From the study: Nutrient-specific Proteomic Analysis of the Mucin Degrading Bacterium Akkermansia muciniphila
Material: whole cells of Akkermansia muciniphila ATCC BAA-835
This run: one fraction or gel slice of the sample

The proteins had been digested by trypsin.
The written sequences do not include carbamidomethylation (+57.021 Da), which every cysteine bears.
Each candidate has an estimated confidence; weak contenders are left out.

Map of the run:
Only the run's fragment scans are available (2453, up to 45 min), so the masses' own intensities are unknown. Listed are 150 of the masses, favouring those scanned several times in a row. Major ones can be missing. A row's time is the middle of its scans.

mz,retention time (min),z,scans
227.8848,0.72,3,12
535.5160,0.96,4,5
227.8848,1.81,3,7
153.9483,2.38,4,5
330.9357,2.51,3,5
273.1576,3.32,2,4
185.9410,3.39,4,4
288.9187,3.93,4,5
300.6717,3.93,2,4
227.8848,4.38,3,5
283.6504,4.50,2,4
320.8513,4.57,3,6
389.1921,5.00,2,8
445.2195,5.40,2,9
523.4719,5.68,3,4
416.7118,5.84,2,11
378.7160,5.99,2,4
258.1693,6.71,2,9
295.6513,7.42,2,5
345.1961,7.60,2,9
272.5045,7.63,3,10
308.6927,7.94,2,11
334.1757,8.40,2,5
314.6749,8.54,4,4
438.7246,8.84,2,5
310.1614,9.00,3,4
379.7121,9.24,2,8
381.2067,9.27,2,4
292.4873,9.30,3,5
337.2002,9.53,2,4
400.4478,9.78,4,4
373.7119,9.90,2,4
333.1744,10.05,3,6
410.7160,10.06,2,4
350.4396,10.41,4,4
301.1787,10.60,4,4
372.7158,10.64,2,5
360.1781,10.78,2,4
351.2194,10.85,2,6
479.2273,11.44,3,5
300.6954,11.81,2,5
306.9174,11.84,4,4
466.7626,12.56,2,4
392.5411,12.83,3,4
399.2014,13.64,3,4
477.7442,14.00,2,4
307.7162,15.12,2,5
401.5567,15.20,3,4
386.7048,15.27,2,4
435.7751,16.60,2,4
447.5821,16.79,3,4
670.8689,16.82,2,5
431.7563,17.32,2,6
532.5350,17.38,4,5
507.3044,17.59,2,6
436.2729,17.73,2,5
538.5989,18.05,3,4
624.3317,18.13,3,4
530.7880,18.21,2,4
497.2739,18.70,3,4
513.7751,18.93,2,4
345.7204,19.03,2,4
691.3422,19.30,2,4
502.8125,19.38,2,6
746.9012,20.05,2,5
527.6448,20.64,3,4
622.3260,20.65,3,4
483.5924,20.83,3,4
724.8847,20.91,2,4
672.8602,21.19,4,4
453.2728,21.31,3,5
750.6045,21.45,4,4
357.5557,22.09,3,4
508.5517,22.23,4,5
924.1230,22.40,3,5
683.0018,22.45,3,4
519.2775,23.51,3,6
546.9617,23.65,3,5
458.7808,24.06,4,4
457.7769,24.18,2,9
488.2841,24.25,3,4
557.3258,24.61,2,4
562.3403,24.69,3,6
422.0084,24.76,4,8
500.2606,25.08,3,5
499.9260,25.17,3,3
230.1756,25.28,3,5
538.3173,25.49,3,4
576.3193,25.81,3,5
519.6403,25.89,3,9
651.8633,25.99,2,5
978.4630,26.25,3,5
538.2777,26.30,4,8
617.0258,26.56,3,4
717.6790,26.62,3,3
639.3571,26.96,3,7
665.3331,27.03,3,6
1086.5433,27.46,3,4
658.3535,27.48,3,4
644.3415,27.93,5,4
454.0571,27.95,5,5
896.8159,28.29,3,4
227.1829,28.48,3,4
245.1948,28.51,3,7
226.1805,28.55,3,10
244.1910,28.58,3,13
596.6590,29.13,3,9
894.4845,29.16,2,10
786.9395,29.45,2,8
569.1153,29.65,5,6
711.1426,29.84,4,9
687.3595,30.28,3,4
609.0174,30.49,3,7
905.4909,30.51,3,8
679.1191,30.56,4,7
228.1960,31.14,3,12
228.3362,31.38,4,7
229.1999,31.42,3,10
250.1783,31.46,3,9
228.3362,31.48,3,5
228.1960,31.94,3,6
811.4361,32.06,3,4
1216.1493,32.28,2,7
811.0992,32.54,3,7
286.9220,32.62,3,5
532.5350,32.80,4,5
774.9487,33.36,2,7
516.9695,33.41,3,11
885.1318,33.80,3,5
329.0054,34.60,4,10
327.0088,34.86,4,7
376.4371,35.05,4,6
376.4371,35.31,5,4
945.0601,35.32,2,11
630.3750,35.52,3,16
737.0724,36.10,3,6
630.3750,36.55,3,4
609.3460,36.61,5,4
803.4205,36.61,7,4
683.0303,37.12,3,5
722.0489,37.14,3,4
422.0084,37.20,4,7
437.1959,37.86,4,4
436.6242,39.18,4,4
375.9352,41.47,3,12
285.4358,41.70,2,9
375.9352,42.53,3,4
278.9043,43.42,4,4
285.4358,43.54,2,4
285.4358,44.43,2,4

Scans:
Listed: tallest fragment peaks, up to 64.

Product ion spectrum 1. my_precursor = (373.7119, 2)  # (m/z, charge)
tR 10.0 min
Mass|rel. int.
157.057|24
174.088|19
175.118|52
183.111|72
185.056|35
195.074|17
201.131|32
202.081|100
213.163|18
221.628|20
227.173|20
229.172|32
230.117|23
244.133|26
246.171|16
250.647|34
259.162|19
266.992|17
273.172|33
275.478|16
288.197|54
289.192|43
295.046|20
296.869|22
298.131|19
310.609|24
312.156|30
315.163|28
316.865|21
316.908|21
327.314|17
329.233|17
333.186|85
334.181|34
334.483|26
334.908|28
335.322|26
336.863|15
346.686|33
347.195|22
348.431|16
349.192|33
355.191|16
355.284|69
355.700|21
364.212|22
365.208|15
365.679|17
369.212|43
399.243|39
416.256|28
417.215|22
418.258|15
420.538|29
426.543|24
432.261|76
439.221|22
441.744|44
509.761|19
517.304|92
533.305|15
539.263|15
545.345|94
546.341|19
What each peak is:
ion	m/z
y1	175.118
y3	333.186
y4	432.261
y5	545.345
y5++	273.172
b2	202.081
b3	315.163
b2-NH3	185.056
a2	174.088
First choice: SNLVTGR (80%)
Protein: TonB-dependent receptor (Amuc_1684, B2UM58), if the peptide is right

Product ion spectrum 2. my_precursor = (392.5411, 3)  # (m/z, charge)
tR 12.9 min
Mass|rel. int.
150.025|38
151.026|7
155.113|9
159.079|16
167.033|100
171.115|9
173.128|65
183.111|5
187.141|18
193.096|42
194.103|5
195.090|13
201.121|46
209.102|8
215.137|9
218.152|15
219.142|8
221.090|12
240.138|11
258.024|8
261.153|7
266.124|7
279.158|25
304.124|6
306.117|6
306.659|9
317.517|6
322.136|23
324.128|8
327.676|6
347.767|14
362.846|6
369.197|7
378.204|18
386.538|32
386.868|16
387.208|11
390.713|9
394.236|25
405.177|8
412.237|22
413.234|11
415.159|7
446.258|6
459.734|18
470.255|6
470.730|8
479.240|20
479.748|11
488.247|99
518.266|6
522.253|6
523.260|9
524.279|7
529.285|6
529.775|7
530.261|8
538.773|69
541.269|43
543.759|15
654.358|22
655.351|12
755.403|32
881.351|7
What each peak is:
ion	m/z
y2	218.152
y4	412.237
y5	541.269
y6	654.358
y6++	327.676
y7	755.403
y7++	378.204
y8++	459.734
y9++	488.247
y10++	538.773
b2	201.121
b5	522.253
y5-H2O	523.260
y7-H2O++	369.197
y9-H2O++	479.240
y10-H2O++	529.775
y10-NH3++	530.261
b2-H2O	183.111
b3-H2O	240.138
b9-H2O++	470.730
a2	173.128
precursor-H2O+++	386.538
precursor-NH3+++	386.868
int GY-CO	193.096
int HA	209.102
int TL	215.137
int GY	221.090
int GHA	266.124
int EGH-H2O	306.117
int TGY	322.136
int EGH	324.128
First choice: VTGYTLEGHAK (99%)
Protein: L-fucose isomerase (fucI, B2UN39)

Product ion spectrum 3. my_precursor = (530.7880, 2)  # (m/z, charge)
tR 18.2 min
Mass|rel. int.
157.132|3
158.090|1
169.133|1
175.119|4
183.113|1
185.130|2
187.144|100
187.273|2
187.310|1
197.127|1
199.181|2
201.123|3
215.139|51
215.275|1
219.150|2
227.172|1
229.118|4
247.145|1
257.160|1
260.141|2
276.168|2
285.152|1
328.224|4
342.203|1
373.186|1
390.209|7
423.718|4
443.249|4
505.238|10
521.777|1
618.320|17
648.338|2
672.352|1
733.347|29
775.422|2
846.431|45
What each peak is:
ion	m/z
y1	175.119
y2	276.168
y3	390.209
y4	505.238
y5	618.320
y6	733.347
y7	846.431
y7++	423.718
b2	215.139
b3	328.224
b4	443.249
y1-NH3	158.090
y3-NH3	373.186
b2-H2O	197.127
a2	187.144
precursor-H2O++	521.777
int LD-CO	201.123
int LD	229.118
int LLD	342.203
First choice: TLLDIDNTR (99%)
Protein: Keratin, type I cytoskeletal 9 (KRT9, P35527, Homo sapiens) (or a close relative), a common contaminant

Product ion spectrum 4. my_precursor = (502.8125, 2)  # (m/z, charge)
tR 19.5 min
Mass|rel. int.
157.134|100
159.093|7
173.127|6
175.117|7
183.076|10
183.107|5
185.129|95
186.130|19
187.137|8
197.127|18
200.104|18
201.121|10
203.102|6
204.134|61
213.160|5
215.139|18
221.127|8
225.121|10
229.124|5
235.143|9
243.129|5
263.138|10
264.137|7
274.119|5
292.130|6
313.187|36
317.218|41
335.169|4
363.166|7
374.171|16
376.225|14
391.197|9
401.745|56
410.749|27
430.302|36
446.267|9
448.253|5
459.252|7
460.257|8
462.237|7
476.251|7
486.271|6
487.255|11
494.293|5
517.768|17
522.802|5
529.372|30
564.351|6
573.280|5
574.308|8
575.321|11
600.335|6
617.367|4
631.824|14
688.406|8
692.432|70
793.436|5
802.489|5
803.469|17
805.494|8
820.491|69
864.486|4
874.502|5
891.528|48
What each peak is:
ion	m/z
y2	204.134
y3	317.218
y4	430.302
y5	529.372
y6	692.432
y7	820.491
y7++	410.749
y8	891.528
y8++	446.267
b2	185.129
b3	313.187
b4	476.251
b5	575.321
b6	688.406
y7-NH3	803.469
y8-NH3	874.502
a2	157.134
a4	448.253
precursor-NH3++	494.293
int AQ	200.104
int VL	213.160
int YV-CO	235.143
int YV	263.138
int QY	292.130
int AQY	363.166
int YVL	376.225
int QYV	391.197
int AQYV	462.237
b2 iso1	186.130
First choice: IAQYVLLGK (99%)
Protein: Alpha-glucan phosphorylase (Amuc_0235, B2UMC9)

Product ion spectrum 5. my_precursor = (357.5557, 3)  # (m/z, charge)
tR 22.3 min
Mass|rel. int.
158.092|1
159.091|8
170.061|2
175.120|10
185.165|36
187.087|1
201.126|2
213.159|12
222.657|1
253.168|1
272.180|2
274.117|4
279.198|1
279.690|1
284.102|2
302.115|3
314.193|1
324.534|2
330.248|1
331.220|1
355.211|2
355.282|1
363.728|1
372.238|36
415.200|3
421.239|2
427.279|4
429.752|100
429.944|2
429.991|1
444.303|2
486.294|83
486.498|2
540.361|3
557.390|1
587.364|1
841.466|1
What each peak is:
ion	m/z
y1	175.120
y2	331.220
y3	444.303
y3++	222.657
y4	557.390
y4++	279.198
y5++	372.238
y6++	429.752
y7++	486.294
y7+++	324.534
b2	213.159
y1-NH3	158.092
y2-NH3	314.193
y3-NH3	427.279
y4-NH3	540.361
y5-NH3++	363.728
y6-NH3	841.466
y6-NH3++	421.239
a2	185.165
int DW-CO	274.117
int DW	302.115
int LDW	415.200
imm(W)	159.091
First choice: VLDWILRR (99%)
Protein: Phosphoenolpyruvate carboxykinase [GTP] (pckG, B2URF0)

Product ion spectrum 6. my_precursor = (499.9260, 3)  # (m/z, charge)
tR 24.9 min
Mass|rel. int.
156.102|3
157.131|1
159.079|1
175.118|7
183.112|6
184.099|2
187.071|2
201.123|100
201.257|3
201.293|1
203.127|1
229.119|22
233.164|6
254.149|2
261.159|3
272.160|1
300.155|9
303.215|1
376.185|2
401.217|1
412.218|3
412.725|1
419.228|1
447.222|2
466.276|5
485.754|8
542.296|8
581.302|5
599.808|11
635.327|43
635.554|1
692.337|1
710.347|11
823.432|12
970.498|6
What each peak is:
ion	m/z
y1	175.118
y2	303.215
y3	466.276
y4	581.302
y5	710.347
y6	823.432
y6++	412.218
y7	970.498
y7++	485.754
y8++	542.296
y9++	599.808
y10++	635.327
b2	229.119
b3	300.155
y5-H2O	692.337
a2	201.123
a3	272.160
int AD	187.071
int LF-CO	233.164
int LF	261.159
int DLF	376.185
int ADLF	447.222
First choice: DLADLFLEDYKR (99%)
Protein: Glutamate decarboxylase (Amuc_0372, B2UN99)

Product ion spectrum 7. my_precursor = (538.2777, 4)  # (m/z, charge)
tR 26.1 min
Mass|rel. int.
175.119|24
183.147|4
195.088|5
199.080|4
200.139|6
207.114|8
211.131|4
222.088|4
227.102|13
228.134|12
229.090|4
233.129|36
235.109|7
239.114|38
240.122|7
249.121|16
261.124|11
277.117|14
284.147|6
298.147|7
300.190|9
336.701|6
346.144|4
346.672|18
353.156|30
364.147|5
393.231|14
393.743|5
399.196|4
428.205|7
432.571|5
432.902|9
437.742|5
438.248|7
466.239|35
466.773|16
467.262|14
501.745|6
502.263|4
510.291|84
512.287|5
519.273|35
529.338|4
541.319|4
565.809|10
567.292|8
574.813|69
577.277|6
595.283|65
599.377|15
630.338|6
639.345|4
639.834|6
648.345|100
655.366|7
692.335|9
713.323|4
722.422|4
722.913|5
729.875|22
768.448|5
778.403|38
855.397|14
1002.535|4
What each peak is:
ion	m/z
y1	175.119
y5++	336.701
y7++	466.773
y8++	510.291
y9++	574.813
y10++	648.345
y10+++	432.571
y11++	729.875
y12++	778.403
y12+++	519.273
b2	239.114
b3	353.156
b4	466.239
b5	595.283
b5++	298.147
b6	692.335
b6++	346.672
b7	855.397
b7++	428.205
y4-NH3	541.319
y5-NH3	655.366
y6-NH3	768.448
y9-H2O++	565.809
y10-H2O++	639.345
y10-NH3++	639.834
b5-H2O	577.277
a4	438.248
a5	567.292
int NL-CO	200.139
int SF-CO	207.114
int EP	227.102
int NL	228.134
int PY-CO	233.129
int SF	235.109
int FE-CO	249.121
int PY	261.124
int FE	277.117
First choice: THNLEPYFESFINNLRR (99%)
Protein: Keratin, type II cytoskeletal 1 (KRT1, P04264, Homo sapiens) (or a close relative), a common contaminant

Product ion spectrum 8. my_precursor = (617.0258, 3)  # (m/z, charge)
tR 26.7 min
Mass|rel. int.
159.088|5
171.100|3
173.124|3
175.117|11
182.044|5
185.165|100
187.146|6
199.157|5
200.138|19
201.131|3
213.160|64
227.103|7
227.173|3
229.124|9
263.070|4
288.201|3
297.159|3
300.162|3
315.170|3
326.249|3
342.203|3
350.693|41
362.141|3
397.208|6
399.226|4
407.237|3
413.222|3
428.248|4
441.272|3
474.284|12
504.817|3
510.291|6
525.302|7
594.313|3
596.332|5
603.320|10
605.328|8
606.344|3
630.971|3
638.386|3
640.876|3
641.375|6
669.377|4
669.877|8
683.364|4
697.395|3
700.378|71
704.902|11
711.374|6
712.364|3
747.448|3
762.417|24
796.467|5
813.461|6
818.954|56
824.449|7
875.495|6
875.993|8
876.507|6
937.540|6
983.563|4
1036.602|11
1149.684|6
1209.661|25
What each peak is:
ion	m/z
y1	175.117
y2	288.201
y3	474.284
y4	603.320
y5	700.378
y5++	350.693
y6	813.461
y6++	407.237
y8	983.563
y10	1209.661
y10++	605.328
y11++	669.377
y12++	704.902
y13++	762.417
y14++	818.954
y15++	875.495
b2	213.160
b3	326.249
b4	441.272
b10	1036.602
b11	1149.684
y5-NH3	683.364
y10-H2O++	596.332
b10-NH3++	510.291
a2	185.165
int AK	200.138
int PE	227.103
int LI	227.173
int LID	342.203
int PEGL	397.208
int IDAK	428.248
y15++ iso1	875.993
First choice: VLIDAKPEGLLPEWLR (99%)
Protein: Chaperone protein HtpG (htpG, B2UP42)

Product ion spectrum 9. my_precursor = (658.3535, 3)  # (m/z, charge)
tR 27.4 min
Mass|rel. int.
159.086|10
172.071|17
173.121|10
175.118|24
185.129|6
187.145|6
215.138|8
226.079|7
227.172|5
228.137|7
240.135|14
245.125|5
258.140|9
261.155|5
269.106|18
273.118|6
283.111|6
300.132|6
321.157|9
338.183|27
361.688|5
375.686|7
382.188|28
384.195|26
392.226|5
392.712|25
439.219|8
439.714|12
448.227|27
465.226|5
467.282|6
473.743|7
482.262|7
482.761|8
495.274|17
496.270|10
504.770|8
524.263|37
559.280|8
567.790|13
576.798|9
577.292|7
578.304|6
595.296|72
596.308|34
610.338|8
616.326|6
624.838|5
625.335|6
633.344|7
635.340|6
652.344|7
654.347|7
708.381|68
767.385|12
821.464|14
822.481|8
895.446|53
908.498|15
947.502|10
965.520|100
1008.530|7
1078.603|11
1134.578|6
What each peak is:
ion	m/z
y1	175.118
y2	338.183
y3	524.263
y4	595.296
y5	708.381
y6	821.464
y7	908.498
y8	965.520
y9	1078.603
b2	269.106
b3	382.188
b4	495.274
b7	767.385
b7++	384.195
b8	895.446
b8++	448.227
b9	1008.530
b9++	504.770
b11++	576.798
b12++	633.344
y2-NH3	321.157
y4-H2O	577.292
y8-H2O	947.502
b5-H2O	578.304
b6-H2O	635.340
b7-NH3++	375.686
b8-H2O++	439.219
b8-NH3++	439.714
b11-H2O	1134.578
b11-H2O++	567.790
a4	467.282
precursor-H2O+++	652.344
int GN	172.071
int LA	185.129
int LT-CO	187.145
int LT	215.138
int TGN	273.118
int GNQ	300.132
First choice: MHLLTGNQIGSLLAWYR (99%)
Protein: Phosphoglucomutase/phosphomannomutase alpha/beta/alpha domain I (Amuc_0155, B2ULV5)

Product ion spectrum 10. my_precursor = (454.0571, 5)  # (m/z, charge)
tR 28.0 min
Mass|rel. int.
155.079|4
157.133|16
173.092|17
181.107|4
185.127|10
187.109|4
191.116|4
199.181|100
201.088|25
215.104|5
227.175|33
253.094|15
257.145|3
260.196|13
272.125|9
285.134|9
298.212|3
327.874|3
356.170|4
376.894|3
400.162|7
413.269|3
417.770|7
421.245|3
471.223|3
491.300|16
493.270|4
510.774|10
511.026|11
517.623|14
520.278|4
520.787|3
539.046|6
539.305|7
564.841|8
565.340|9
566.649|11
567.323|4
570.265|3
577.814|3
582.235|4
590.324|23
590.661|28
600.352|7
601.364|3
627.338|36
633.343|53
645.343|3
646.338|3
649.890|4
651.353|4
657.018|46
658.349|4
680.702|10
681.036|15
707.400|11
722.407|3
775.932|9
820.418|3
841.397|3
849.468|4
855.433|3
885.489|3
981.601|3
What each peak is:
ion	m/z
y2	260.196
y5	565.340
y7++	417.770
y8	981.601
y8++	491.300
y8+++	327.874
y9++	564.841
y9+++	376.894
y10++	600.352
y11++	649.890
y12++	707.400
y13++	775.932
y13+++	517.623
y14++	849.468
y14+++	566.649
y15+++	590.324
y16+++	633.343
y17+++	657.018
y18+++	680.702
b2	227.175
b3	298.212
a2	199.181
int LA-CO	157.133
int AE-CO	173.092
int LA	185.127
int DV-CO	187.109
int AE	201.088
int DV	215.104
int HD	253.094
int AAE	272.125
int FH	285.134
int AFH	356.170
int FHD	400.162
y15+++ iso1	590.661
y18+++ iso1	681.036
First choice: LLAAEAFHDVAFFLRPAHLK (99%)
Protein: Fumarate hydratase class I (Amuc_2144, B2UPS4)

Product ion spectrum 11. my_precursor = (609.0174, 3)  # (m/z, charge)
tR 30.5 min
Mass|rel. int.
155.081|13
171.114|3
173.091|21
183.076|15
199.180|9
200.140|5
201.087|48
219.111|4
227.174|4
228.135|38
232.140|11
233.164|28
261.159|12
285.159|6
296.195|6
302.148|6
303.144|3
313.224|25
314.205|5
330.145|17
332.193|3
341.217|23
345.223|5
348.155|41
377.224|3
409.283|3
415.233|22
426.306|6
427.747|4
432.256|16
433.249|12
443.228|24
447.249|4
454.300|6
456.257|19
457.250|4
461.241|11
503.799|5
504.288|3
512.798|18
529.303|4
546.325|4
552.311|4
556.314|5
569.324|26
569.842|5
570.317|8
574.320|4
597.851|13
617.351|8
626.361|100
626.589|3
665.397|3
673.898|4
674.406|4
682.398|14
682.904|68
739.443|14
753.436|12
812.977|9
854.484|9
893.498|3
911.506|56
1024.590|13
What each peak is:
ion	m/z
y2	232.140
y3	345.223
y4	432.256
y5++	285.159
y6	682.398
y7	753.436
y7++	377.224
y8	854.484
y8++	427.747
y9	911.506
y9++	456.257
y10	1024.590
y10++	512.798
y12++	597.851
y13++	626.361
y14++	682.904
y15++	739.443
y16++	812.977
b2	201.087
b3	348.155
b4	461.241
b5	574.320
y4-NH3	415.233
y9-H2O	893.498
y9-H2O++	447.249
y10-NH3++	504.288
y13-H2O++	617.351
y14-H2O++	673.898
b2-H2O	183.076
b3-H2O	330.145
b4-H2O	443.228
b5-H2O	556.314
a2	173.091
a5	546.325
int LG	171.114
int IL-CO	199.180
int AF	219.111
int IL	227.174
int LGG	228.135
int FI-CO	233.164
int FI	261.159
int ILGG	341.217
y14-H2O++ iso1	674.406
First choice: EAFILGGLIGTAIHSIGR (99%)
Protein: Cell division protein FtsA (Amuc_1101, B2UR42)

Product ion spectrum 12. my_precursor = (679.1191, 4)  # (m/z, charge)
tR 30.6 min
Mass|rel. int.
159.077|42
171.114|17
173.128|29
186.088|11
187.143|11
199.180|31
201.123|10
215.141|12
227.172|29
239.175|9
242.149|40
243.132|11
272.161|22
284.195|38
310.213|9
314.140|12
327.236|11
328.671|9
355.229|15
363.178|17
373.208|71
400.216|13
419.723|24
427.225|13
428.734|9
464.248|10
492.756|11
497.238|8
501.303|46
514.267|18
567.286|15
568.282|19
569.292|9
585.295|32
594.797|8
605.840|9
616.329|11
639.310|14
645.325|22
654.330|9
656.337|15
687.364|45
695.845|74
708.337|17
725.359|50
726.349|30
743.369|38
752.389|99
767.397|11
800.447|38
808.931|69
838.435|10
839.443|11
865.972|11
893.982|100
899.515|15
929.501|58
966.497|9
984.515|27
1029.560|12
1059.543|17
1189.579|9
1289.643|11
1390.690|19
What each peak is:
ion	m/z
y3	373.208
y4	501.303
y5	616.329
y6	687.364
y7	800.447
y8	899.515
y9	1059.543
y10++	594.797
y11	1289.643
y11++	645.325
y12	1390.690
y12++	695.845
y13++	752.389
y14++	808.931
y16++	893.982
y17++	929.501
y19++	1029.560
b2	159.077
b3	272.161
b4	400.216
b5	514.267
b6	585.295
b7	656.337
b8	743.369
b11	984.515
y4-H2O++	242.149
b5-NH3	497.238
b6-H2O	567.286
b7-NH3	639.310
b8-H2O	725.359
b8-NH3	726.349
b9-H2O	838.435
b11-H2O	966.497
int GL	171.114
int SI-CO	173.128
int NA	186.088
int LT-CO	187.143
int SI	201.123
int LT	215.141
int GLL	284.195
First choice: SALQNAASIAGLLLTTECVIADKPEK (99%)
Protein: Chaperonin GroEL (groEL, B2UKV8)

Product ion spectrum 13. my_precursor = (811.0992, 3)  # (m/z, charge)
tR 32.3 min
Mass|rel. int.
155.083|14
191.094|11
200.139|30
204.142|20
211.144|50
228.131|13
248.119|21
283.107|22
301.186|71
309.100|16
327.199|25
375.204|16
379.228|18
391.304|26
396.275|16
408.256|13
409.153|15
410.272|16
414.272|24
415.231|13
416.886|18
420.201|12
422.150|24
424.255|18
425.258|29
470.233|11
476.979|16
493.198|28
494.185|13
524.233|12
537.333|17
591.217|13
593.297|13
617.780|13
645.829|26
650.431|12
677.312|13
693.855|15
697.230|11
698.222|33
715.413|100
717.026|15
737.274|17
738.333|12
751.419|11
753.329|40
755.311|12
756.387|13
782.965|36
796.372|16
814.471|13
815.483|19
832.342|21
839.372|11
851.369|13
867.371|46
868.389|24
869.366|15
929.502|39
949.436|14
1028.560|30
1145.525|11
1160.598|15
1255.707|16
What each peak is:
ion	m/z
y3	301.186
y4	414.272
y7	715.413
y8	814.471
y9	929.502
y10	1028.560
y12	1255.707
y15++	782.965
b3	422.150
b7	867.371
b6-NH3	737.274
int LVN	327.199
int FNI	375.204
int PGFL	415.231
int PLVN	424.255
First choice: FCNAFNIPLVNLVDVPGFLPGK (90%)
Protein: Carboxyl transferase (Amuc_0201, B2UM96)

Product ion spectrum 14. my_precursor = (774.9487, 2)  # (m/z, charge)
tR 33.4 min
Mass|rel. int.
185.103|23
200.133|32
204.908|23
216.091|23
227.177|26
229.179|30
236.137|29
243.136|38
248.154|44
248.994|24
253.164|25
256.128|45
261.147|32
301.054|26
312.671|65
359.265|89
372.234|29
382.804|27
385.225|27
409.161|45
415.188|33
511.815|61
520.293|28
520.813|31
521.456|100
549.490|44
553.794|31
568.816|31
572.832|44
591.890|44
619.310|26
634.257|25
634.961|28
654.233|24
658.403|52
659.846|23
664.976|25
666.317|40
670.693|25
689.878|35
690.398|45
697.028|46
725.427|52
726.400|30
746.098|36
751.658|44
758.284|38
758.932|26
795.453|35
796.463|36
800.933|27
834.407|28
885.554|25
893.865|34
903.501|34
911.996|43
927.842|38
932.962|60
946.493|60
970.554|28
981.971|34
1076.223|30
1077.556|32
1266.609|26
What each peak is:
ion	m/z
y5	658.403
y6	795.453
y12++	725.427
b9	1077.556
First choice: VAIEDLLHWLIAR (90%)
Protein: glycine--tRNA ligase (Amuc_1774, B2UMN6)

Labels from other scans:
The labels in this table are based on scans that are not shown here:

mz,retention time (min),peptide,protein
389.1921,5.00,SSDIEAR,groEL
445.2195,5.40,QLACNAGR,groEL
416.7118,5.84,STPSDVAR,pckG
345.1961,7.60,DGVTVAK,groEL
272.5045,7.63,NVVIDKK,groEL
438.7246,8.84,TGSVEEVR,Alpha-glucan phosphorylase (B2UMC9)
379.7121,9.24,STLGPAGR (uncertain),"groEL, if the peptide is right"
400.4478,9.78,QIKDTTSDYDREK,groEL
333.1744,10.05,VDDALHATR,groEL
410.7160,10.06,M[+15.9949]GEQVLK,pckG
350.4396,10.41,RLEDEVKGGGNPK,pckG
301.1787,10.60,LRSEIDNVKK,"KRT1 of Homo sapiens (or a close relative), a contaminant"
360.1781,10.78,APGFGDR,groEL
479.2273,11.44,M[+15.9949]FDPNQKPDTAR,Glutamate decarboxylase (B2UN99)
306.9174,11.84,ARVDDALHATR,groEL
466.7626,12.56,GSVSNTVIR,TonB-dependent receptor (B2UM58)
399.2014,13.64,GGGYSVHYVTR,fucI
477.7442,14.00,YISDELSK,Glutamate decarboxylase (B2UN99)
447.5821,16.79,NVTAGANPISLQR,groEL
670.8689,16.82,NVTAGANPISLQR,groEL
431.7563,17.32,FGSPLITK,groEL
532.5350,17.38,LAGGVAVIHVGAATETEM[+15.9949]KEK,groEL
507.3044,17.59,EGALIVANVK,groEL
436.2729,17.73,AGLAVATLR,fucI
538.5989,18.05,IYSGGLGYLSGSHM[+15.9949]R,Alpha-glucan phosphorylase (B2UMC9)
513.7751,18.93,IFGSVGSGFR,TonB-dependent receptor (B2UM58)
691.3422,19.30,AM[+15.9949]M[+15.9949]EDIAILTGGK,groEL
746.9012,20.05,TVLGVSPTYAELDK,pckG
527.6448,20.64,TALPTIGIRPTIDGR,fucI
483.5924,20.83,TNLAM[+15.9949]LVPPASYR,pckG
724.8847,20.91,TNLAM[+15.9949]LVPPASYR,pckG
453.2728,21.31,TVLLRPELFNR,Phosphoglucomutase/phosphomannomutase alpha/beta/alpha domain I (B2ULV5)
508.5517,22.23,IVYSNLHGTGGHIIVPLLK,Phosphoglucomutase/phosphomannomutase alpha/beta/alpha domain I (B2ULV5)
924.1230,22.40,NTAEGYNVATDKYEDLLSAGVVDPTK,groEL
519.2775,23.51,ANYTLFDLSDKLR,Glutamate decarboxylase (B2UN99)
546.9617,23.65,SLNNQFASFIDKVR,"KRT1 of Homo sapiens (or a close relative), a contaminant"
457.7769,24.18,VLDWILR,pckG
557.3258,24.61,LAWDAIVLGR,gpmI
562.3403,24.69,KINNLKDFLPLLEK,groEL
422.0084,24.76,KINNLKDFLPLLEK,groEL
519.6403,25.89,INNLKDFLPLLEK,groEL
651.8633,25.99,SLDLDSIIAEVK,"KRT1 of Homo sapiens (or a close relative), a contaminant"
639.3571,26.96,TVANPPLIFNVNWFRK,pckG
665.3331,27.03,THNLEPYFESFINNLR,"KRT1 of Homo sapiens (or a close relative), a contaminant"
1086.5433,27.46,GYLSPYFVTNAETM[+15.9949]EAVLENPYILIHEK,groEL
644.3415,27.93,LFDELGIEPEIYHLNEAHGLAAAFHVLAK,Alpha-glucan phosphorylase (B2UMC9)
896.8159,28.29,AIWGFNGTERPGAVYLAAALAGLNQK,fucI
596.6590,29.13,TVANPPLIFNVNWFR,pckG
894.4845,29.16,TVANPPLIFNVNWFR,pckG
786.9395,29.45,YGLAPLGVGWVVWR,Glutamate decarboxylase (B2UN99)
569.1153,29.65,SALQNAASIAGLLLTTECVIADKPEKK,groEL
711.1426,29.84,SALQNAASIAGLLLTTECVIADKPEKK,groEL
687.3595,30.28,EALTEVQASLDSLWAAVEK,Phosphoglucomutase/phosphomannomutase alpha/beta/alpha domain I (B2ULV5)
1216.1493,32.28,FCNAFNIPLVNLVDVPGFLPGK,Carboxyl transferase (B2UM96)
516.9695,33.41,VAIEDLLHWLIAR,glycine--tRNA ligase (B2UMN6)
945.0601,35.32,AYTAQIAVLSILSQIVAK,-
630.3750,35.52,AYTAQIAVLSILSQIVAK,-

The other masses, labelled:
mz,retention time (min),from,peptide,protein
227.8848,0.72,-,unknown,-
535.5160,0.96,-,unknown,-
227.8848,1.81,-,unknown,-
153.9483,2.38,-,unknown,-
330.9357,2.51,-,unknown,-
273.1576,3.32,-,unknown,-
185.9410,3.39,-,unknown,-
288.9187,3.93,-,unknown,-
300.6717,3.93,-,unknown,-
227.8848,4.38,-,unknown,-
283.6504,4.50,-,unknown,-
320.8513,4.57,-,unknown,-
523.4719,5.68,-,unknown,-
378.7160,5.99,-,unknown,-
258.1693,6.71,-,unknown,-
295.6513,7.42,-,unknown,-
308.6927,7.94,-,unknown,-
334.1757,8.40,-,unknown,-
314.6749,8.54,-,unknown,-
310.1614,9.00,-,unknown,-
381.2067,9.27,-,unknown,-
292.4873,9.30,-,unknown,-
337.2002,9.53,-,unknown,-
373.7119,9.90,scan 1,SNLVTGR (uncertain),"TonB-dependent receptor (B2UM58), if the peptide is right"
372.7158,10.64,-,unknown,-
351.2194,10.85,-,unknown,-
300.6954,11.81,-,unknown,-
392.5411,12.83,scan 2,VTGYTLEGHAK,fucI
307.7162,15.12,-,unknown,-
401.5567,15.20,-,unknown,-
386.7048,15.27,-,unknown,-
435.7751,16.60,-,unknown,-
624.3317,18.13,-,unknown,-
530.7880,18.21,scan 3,TLLDIDNTR,"KRT9 of Homo sapiens (or a close relative), a contaminant"
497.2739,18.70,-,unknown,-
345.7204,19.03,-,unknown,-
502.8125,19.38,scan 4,IAQYVLLGK,Alpha-glucan phosphorylase (B2UMC9)
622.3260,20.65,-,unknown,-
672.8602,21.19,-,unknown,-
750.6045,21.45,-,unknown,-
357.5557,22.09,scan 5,VLDWILRR,pckG
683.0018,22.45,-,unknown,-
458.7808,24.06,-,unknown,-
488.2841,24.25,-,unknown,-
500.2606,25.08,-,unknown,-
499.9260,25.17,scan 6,DLADLFLEDYKR,Glutamate decarboxylase (B2UN99)
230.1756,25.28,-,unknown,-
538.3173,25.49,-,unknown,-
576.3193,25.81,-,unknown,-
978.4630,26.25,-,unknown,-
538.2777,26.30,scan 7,THNLEPYFESFINNLRR,"KRT1 of Homo sapiens (or a close relative), a contaminant"
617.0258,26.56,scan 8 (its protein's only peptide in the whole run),VLIDAKPEGLLPEWLR,htpG (rests on one peptide)
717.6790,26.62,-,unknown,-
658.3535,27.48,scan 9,MHLLTGNQIGSLLAWYR,Phosphoglucomutase/phosphomannomutase alpha/beta/alpha domain I (B2ULV5)
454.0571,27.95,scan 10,LLAAEAFHDVAFFLRPAHLK,Fumarate hydratase class I (B2UPS4)
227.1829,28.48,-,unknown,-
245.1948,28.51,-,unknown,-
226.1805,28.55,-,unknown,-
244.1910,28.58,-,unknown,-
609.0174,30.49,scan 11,EAFILGGLIGTAIHSIGR,Cell division protein FtsA (B2UR42)
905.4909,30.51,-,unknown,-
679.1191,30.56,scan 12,SALQNAASIAGLLLTTECVIADKPEK,groEL
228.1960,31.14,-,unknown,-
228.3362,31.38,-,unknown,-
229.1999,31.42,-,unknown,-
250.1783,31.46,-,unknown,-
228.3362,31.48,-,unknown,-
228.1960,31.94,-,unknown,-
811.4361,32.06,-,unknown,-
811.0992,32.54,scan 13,FCNAFNIPLVNLVDVPGFLPGK,Carboxyl transferase (B2UM96)
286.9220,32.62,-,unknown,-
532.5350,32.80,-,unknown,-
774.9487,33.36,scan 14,VAIEDLLHWLIAR,glycine--tRNA ligase (B2UMN6)
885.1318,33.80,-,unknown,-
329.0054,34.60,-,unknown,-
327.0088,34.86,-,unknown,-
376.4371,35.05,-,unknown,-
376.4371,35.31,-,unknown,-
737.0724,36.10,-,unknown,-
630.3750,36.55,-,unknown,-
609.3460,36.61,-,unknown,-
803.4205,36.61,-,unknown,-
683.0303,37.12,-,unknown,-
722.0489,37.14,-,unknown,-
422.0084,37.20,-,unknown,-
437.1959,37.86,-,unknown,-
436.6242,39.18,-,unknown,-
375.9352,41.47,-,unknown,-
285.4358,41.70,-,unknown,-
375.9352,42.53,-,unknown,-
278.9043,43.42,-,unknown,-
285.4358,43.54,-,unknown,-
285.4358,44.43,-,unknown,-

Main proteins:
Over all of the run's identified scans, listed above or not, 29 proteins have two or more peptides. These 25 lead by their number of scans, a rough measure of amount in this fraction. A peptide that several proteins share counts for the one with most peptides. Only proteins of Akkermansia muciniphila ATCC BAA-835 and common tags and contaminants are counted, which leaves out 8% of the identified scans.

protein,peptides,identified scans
"Chaperonin GroEL (groEL, B2UKV8)",43,232
"Phosphoenolpyruvate carboxykinase [GTP] (pckG, B2URF0)",19,94
"Keratin, type II cytoskeletal 1 (KRT1, P04264, Homo sapiens), a common contaminant",17,49
"Glutamate decarboxylase (Amuc_0372, B2UN99)",13,42
"TonB-dependent receptor (Amuc_1684, B2UM58)",15,38
"Alpha-glucan phosphorylase (Amuc_0235, B2UMC9)",13,38
"Phosphoglucomutase/phosphomannomutase alpha/beta/alpha domain I (Amuc_0155, B2ULV5)",12,35
"L-fucose isomerase (fucI, B2UN39)",9,28
"Cell division protein FtsA (Amuc_1101, B2UR42)",9,23
"succinate dehydrogenase (Amuc_0985, B2UQS9)",10,19
"2,3-bisphosphoglycerate-independent phosphoglycerate mutase (gpmI, B2UMU5)",8,18
"Carboxyl transferase (Amuc_0201, B2UM96)",4,16
"Chaperone protein DnaK (dnaK, B2UKV6)",9,15
"Bifunctional purine biosynthesis protein PurH (purH, B2URE6)",9,15
"Fumarate hydratase class I (Amuc_2144, B2UPS4)",7,15
"Serine hydroxymethyltransferase (glyA, B2UM06)",7,14
"30S ribosomal protein S1 (Amuc_0247, B2UME1)",9,12
"Keratin, type I cytoskeletal 9 (KRT9, P35527, Homo sapiens), a common contaminant",5,10
"glycine--tRNA ligase (Amuc_1774, B2UMN6)",2,10
"Outer membrane autotransporter barrel domain protein (Amuc_1114, B2UR55)",6,9
"ATP synthase subunit alpha (atpA, B2UNX6)",5,8
"Trypsin (P00761, Sus scrofa), a common contaminant",3,8
"TPR repeat-containing protein (Amuc_1776, B2UMN8)",2,4
"Proline--tRNA ligase (proS, B2UL92)",2,3
"Keratin, type I cytoskeletal 10 (KRT10, P13645, Homo sapiens), a common contaminant",2,3